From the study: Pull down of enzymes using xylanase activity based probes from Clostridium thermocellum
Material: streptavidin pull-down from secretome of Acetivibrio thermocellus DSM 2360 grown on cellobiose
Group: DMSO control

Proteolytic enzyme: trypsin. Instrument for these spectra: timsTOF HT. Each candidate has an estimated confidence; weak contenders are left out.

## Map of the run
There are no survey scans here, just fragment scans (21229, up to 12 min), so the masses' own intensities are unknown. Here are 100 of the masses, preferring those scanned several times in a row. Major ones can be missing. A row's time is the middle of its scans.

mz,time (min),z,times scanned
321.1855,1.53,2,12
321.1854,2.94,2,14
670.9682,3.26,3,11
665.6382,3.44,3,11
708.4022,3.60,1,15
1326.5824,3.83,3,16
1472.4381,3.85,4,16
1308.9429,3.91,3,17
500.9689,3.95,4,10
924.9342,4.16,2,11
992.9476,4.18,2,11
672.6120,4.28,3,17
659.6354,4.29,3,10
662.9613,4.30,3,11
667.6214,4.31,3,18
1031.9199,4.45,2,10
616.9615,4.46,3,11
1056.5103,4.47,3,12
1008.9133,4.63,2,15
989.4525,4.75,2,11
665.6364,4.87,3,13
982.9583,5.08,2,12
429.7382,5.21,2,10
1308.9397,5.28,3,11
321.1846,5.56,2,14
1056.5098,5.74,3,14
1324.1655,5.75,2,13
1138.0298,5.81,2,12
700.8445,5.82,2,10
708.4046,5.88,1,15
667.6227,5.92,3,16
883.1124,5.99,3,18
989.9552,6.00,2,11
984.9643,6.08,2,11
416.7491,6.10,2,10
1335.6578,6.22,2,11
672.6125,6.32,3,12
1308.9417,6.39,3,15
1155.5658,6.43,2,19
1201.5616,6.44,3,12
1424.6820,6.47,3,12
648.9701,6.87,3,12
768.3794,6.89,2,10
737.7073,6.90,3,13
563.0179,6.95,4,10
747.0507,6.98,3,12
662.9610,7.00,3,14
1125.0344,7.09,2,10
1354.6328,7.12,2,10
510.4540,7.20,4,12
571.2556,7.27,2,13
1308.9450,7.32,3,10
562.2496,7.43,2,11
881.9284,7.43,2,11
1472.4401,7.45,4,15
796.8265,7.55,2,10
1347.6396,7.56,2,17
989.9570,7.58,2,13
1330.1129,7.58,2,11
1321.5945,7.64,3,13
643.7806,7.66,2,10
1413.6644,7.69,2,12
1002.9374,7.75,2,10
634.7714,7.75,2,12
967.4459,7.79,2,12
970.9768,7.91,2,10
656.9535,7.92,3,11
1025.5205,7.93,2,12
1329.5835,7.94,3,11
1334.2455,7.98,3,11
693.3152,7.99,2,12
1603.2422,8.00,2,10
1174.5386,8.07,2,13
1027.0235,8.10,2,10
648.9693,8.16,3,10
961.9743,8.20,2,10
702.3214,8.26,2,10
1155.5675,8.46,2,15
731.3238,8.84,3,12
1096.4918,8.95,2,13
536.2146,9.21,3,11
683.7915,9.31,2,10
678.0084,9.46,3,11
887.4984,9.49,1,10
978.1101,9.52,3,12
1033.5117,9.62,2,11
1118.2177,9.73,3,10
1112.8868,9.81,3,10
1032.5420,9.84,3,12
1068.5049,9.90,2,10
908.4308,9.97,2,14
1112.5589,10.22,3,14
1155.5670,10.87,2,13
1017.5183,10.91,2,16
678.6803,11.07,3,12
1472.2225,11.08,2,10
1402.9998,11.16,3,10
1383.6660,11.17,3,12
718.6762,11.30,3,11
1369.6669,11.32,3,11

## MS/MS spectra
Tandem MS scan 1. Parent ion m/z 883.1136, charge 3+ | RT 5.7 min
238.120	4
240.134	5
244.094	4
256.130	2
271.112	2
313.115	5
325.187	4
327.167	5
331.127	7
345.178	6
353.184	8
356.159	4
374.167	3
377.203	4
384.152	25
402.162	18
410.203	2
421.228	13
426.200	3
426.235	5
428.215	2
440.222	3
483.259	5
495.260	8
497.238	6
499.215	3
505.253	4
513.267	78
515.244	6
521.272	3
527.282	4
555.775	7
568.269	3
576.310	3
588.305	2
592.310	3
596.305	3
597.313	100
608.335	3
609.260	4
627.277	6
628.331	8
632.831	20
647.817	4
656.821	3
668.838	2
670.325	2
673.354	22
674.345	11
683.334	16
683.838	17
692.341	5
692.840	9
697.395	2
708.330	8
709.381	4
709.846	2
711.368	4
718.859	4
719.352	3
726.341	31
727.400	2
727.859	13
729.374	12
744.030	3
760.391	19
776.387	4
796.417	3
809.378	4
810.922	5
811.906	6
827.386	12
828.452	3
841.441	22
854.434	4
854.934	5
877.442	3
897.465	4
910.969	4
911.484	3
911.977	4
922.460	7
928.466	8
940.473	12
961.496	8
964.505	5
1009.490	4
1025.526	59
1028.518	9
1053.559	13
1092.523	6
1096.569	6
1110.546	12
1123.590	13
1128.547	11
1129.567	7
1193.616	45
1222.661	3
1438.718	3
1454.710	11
Peak annotations:
238.120 internal-SAP-H2O
240.134 internal-AAP
244.094 b3
256.130 internal-SAP
313.115 b4-H2O
325.187 internal-PQV
327.167 internal-ASAP
331.127 b4
353.184 internal-PAPS
374.167 a5
377.203 y3
384.152 b5-H2O
402.162 b5
421.228 y8^2
426.200 internal-PAQE
426.235 internal-PQVT
495.260 internal-PSAAPA
499.215 b6
513.267 y10^2
521.272 internal-PAPSPA
588.305 y12-H2O^2
597.313 y12^2
609.260 b7-H2O
627.277 b7
632.831 y13^2
673.354 y6
708.330 b8-H2O
726.341 b8
760.391 y16^2
809.378 b9-H2O
810.922 y17^2
827.386 b9
841.441 y8
854.434 y18^2
854.934 y18^2 M+1
877.442 parent-NH3^3
910.969 y19^2
922.460 b10-H2O
928.466 y9
940.473 b10
961.496 y20^2
1009.490 b11-H2O
1025.526 y10
1096.569 y11
1110.546 b12-H2O
1123.590 y23^2
1128.547 b12
1193.616 y12
1454.710 b16
Candidates, best first:
1. DGASAPQVTLSTPSAAPAPSPAPAQETK [99%]

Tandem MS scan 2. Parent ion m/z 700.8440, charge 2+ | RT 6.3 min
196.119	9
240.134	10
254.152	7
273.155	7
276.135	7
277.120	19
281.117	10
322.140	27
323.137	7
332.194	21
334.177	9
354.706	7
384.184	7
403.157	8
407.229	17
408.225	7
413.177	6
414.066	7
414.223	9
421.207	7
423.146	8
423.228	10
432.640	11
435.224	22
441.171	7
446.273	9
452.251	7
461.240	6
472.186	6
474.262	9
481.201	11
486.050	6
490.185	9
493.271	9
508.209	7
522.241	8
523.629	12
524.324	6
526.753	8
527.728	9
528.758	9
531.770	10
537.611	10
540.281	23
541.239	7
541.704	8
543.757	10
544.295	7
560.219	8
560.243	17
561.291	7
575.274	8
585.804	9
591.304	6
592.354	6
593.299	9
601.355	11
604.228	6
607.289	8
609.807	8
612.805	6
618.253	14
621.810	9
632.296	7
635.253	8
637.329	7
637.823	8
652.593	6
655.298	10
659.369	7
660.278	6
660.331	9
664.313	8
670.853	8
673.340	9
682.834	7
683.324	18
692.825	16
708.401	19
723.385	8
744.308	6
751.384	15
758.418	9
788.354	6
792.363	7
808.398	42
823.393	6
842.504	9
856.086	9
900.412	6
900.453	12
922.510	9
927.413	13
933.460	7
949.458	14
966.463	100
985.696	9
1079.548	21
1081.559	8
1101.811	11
Peak annotations:
322.140 b3
332.194 y3
334.177 internal-YLG
407.229 a4
435.224 b4
474.262 y5
531.770 y11-NH3^2
540.281 y11^2
575.274 b6-H2O
593.299 b6
612.805 y12-H2O^2
621.810 y12^2
632.296 b7-H2O
637.329 y6
751.384 y7
808.398 y8
927.413 b9
966.463 y10
1079.548 y11
Candidates, best first:
1. SAYLGTGNYAAGQK [99%]

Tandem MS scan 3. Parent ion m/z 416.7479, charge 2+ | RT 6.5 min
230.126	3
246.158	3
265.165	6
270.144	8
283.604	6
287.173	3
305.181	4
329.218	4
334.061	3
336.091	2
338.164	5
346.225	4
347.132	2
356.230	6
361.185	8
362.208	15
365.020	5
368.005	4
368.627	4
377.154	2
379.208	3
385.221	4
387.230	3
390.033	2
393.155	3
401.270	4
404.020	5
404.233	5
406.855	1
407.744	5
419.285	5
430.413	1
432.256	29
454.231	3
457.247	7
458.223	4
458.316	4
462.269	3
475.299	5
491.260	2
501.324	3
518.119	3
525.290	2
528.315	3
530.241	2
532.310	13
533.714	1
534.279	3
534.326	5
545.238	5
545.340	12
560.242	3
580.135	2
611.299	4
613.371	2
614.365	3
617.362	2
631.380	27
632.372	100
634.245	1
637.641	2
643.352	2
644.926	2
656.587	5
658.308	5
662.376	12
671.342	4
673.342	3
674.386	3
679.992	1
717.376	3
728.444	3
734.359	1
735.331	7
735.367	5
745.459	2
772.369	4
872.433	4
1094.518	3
Peak annotations:
246.158 y2
270.144 b3-H2O
407.744 parent-H2O^2
432.256 y4
528.315 y5-NH3
545.340 y5
614.365 y6-H2O
632.372 y6
745.459 y7
Candidates, best first:
1. SISISVAR [98%]

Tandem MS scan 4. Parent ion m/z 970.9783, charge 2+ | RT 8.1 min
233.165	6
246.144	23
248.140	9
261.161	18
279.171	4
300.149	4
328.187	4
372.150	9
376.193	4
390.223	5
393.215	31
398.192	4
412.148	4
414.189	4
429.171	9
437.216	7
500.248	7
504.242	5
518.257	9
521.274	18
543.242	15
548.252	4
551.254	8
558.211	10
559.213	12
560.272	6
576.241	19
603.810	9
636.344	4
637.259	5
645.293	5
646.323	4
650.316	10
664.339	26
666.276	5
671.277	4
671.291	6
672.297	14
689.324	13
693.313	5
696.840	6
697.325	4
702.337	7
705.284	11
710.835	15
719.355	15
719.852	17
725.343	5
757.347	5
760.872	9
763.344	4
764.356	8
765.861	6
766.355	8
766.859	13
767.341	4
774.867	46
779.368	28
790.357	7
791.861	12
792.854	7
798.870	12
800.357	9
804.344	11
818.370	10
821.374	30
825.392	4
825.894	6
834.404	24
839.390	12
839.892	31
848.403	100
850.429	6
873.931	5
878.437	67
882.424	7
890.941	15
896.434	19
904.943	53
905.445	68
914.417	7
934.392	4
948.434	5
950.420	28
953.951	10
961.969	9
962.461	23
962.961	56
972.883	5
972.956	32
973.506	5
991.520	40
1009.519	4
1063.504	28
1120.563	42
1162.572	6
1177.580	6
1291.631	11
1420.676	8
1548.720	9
Peak annotations:
233.165 internal-FI-CO
246.144 y2
261.161 internal-FI
300.149 b3
328.187 internal-IDV
372.150 internal-NEQ
376.193 y3-NH3
393.215 y3
429.171 internal-GNEQ
437.216 b4
504.242 y4-NH3
518.257 internal-EQFI
521.274 y4
551.254 b5
636.344 a6
646.323 b12^2
650.316 y5
664.339 b6
710.835 b13^2
764.356 y6
765.861 b14-H2O^2
766.355 b14-NH3^2
766.859 b14-NH3^2 M+1
774.867 b14^2
779.368 b7
804.344 y7-NH3
821.374 y7
839.390 b15-H2O^2
839.892 b15-NH3^2
848.403 b15^2
878.437 b8
896.434 b16-NH3^2
904.943 b16^2
905.445 b16^2 M+1
914.417 y16^2
950.420 y8
961.969 parent-H2O^2
962.461 parent-NH3^2
973.506 b9-H2O
991.520 b9
1063.504 y9
1120.563 b10
1162.572 y10
1177.580 b11
1291.631 b12
1420.676 b13
1548.720 b14
Candidates, best first:
1. LGEHNIDVLEGNEQFIN [99%]

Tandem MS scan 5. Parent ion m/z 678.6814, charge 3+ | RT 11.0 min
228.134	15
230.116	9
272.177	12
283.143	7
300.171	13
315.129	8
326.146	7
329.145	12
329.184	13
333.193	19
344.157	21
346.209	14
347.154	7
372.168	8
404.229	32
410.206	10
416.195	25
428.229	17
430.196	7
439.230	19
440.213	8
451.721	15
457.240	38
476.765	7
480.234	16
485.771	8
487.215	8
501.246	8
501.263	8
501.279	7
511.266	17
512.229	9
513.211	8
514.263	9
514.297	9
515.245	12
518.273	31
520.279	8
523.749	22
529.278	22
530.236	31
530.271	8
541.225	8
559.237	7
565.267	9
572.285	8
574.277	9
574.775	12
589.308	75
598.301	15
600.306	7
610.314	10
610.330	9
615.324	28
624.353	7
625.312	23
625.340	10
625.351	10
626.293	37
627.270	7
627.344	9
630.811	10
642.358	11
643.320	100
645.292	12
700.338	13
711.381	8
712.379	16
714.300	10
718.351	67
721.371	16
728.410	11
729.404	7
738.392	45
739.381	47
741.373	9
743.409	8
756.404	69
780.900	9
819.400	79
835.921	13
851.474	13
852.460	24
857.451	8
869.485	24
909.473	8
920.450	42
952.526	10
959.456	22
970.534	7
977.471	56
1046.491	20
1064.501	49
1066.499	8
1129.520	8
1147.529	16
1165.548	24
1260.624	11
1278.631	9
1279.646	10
Peak annotations:
228.134 b2
272.177 internal-WL-CO
300.171 internal-WL
315.129 internal-EAN
326.146 internal-NTQ-H2O
329.184 b3
333.193 y2
344.157 internal-NTQ
347.154 internal-TSGT
372.168 internal-NAW
404.229 y3
410.206 y7^2
416.195 internal-TQW
428.229 internal-QWL
439.230 b4-H2O
440.213 b4-NH3
451.721 y8-H2O^2
457.240 b4
480.234 y9-H2O^2
501.246 y4-NH3
518.273 y4
523.749 y10-H2O^2
529.278 internal-TQWL
530.236 internal-NTQW
572.285 y5-NH3
574.277 y11-H2O^2
574.775 y11-H2O^2 M+1
589.308 y5
615.324 a5
625.312 b5-H2O
626.293 b5-NH3
630.811 y12-H2O^2
643.320 b5
700.338 y6-H2O
718.351 y6
728.410 a6
738.392 b6-H2O
739.381 b6-NH3
756.404 b6
819.400 y7
851.474 b7-H2O
852.460 b7-NH3
869.485 b7
920.450 y8
952.526 b8-H2O
959.456 y9-H2O
970.534 b8
977.471 y9
1046.491 y10-H2O
1064.501 y10
1147.529 y11-H2O
1165.548 y11
1260.624 y12-H2O
1278.631 y12
1279.646 y12 M+1
Candidates, best first:
1. INTQWLLTSGTTEANAWK [99%]

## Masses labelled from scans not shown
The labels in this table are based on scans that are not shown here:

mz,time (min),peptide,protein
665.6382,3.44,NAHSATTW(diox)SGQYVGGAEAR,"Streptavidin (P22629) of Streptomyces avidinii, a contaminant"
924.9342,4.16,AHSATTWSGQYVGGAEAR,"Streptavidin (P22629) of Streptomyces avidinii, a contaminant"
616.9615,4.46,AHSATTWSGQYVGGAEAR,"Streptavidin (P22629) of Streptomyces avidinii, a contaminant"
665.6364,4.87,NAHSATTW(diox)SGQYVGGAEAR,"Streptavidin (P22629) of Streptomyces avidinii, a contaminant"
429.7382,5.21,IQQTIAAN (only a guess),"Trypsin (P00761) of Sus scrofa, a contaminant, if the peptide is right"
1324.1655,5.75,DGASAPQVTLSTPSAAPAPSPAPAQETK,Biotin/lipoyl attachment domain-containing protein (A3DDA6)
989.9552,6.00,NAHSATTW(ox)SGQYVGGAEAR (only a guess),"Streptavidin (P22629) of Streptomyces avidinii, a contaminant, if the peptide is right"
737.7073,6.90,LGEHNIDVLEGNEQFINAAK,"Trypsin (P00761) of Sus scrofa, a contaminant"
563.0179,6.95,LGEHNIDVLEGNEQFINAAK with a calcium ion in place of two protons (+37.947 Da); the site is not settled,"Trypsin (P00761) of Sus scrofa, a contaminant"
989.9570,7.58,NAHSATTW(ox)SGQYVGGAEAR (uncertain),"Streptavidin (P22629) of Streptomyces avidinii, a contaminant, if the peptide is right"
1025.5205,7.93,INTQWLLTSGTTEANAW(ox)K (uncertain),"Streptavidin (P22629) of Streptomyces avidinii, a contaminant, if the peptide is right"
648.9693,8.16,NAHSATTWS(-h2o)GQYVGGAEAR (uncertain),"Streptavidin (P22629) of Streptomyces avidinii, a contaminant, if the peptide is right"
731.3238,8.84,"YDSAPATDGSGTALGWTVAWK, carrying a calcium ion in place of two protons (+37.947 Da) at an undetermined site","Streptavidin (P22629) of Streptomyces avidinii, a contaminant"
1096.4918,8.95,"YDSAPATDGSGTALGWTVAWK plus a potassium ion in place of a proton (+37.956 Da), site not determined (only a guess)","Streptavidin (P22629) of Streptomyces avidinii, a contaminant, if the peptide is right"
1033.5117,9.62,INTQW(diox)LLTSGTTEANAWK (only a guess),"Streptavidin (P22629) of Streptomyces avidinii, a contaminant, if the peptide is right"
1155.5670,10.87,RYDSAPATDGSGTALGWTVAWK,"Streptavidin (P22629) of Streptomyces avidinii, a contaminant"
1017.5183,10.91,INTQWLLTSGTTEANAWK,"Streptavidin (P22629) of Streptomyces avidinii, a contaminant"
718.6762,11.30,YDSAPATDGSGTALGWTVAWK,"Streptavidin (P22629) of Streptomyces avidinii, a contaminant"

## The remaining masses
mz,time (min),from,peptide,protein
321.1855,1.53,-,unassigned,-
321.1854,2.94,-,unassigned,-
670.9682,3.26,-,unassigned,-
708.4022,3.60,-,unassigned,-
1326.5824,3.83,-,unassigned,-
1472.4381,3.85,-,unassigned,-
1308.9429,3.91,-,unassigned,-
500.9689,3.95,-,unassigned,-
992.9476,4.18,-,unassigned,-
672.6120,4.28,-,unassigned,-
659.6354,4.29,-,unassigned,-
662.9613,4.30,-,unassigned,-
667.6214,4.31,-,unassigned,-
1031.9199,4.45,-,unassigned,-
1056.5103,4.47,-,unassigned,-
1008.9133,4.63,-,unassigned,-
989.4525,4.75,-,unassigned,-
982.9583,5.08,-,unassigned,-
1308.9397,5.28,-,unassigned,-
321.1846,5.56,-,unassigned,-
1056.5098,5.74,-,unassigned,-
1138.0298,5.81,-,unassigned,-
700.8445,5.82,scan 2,SAYLGTGNYAAGQK,Periplasmic binding protein/LacI transcriptional regulator (A3DCF2)
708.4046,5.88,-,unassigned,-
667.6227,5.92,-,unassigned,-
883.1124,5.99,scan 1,DGASAPQVTLSTPSAAPAPSPAPAQETK,Biotin/lipoyl attachment domain-containing protein (A3DDA6)
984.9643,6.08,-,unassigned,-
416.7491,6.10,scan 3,SISISVAR,"KRT1 of Homo sapiens (or a close relative), a contaminant"
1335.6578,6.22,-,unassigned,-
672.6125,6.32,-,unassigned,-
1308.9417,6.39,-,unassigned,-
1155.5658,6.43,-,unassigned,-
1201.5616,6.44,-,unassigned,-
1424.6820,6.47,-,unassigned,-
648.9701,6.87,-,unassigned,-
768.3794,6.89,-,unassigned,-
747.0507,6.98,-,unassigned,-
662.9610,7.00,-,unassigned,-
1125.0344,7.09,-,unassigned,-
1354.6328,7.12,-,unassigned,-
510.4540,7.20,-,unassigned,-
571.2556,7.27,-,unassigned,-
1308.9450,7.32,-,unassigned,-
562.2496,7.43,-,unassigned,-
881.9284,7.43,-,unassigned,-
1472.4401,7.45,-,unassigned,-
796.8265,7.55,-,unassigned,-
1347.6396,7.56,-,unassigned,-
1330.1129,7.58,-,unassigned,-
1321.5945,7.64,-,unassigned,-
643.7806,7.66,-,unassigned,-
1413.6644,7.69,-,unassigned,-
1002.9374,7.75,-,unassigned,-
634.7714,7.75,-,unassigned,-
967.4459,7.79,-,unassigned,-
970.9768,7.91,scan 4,LGEHNIDVLEGNEQFIN,"Trypsin (P00761) of Sus scrofa, a contaminant"
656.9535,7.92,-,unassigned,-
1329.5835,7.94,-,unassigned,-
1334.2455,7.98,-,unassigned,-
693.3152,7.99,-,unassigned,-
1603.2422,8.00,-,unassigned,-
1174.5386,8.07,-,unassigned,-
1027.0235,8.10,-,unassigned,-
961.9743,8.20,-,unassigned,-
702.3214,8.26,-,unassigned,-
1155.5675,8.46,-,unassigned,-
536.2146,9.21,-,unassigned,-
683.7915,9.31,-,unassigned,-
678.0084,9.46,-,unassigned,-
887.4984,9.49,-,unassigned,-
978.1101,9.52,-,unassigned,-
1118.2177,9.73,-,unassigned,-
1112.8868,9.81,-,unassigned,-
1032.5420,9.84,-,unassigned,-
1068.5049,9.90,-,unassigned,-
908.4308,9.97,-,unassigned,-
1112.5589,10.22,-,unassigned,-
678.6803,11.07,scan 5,INTQWLLTSGTTEANAWK,"Streptavidin (P22629) of Streptomyces avidinii, a contaminant"
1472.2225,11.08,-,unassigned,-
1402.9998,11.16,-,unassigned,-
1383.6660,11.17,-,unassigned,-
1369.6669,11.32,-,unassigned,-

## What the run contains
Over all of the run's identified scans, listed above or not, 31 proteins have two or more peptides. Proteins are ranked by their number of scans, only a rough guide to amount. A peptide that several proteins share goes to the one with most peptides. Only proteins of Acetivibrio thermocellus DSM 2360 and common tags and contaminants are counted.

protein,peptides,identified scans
"Streptavidin (P22629, Streptomyces avidinii), a common contaminant",68,1079
"Trypsin (P00761, Sus scrofa), a common contaminant",32,250
"Keratin, type II cytoskeletal 1 (KRT1, P04264, Homo sapiens), a common contaminant",40,144
"Keratin, type I cytoskeletal 9 (KRT9, P35527, Homo sapiens), a common contaminant",29,92
"Keratin, type I cytoskeletal 10 (KRT10, P13645, Homo sapiens), a common contaminant",24,91
"Biotin/lipoyl attachment domain-containing protein (Cthe_0700, A3DDA6)",15,76
"Periplasmic binding protein/LacI transcriptional regulator (Cthe_0393, A3DCF2)",14,49
"Extracellular solute-binding protein family 1 (Cthe_1020, A3DE73)",23,47
"Keratin, type II cytoskeletal 2 epidermal (KRT2, P35908, Homo sapiens), a common contaminant",27,34
"Ig domain protein (Cthe_2348, A3DHX1)",15,21
"Aldehyde-alcohol dehydrogenase (Cthe_0423, A3DCI2)",10,12
"Lipoprotein (Cthe_1555, A3DFQ2)",9,11
"Keratin, type I cytoskeletal 14 (KRT14, P02533, Homo sapiens), a common contaminant",7,9
"Keratin, type II cytoskeletal 5 (KRT5, P13647, Homo sapiens), a common contaminant",6,8
"Copper amine oxidase-like domain-containing protein (Cthe_1912, A3DGQ2)",6,6
"Flotillin-like protein FloA (floA, A3DDR3)",5,5
"Uncharacterized protein (Cthe_1372, A3DF75)",3,5
"Translation initiation factor IF-2 (infB, A3DE44)",2,5
"Keratin, type I cytoskeletal 16 (KRT16, P08779, Homo sapiens), a common contaminant",4,4
"Keratin, type II cytoskeletal 6A (KRT6A, P02538, Homo sapiens), a common contaminant",3,3
"Hornerin (HRNR, Q86YZ3, Homo sapiens), a common contaminant",3,3
"Carbohydrate-binding CenC domain protein (Cthe_2805, A3DJ75)",3,3
"Dermcidin (DCD, P81605, Homo sapiens), a common contaminant",2,3
"Apolipoprotein A-I (APOA1, P15497, Bos taurus), a common contaminant",2,3
"Carbohydrate binding family 6 (Cthe_1271, A3DEX4)",2,3
"ABC-type uncharacterized transport system (Cthe_2708, A3DIX8)",2,2
"Iron-containing alcohol dehydrogenase (Cthe_0394, A3DCF3)",2,2
"Inner-membrane translocator (Cthe_0392, A3DCF1)",2,2
"Alcohol dehydrogenase GroES domain protein (Cthe_0388, A3DCE7)",2,2
"Protein-export membrane protein SecF (secF, A3DDV8)",2,2
"Uncharacterized protein (Cthe_2806, A3DJ76)",2,2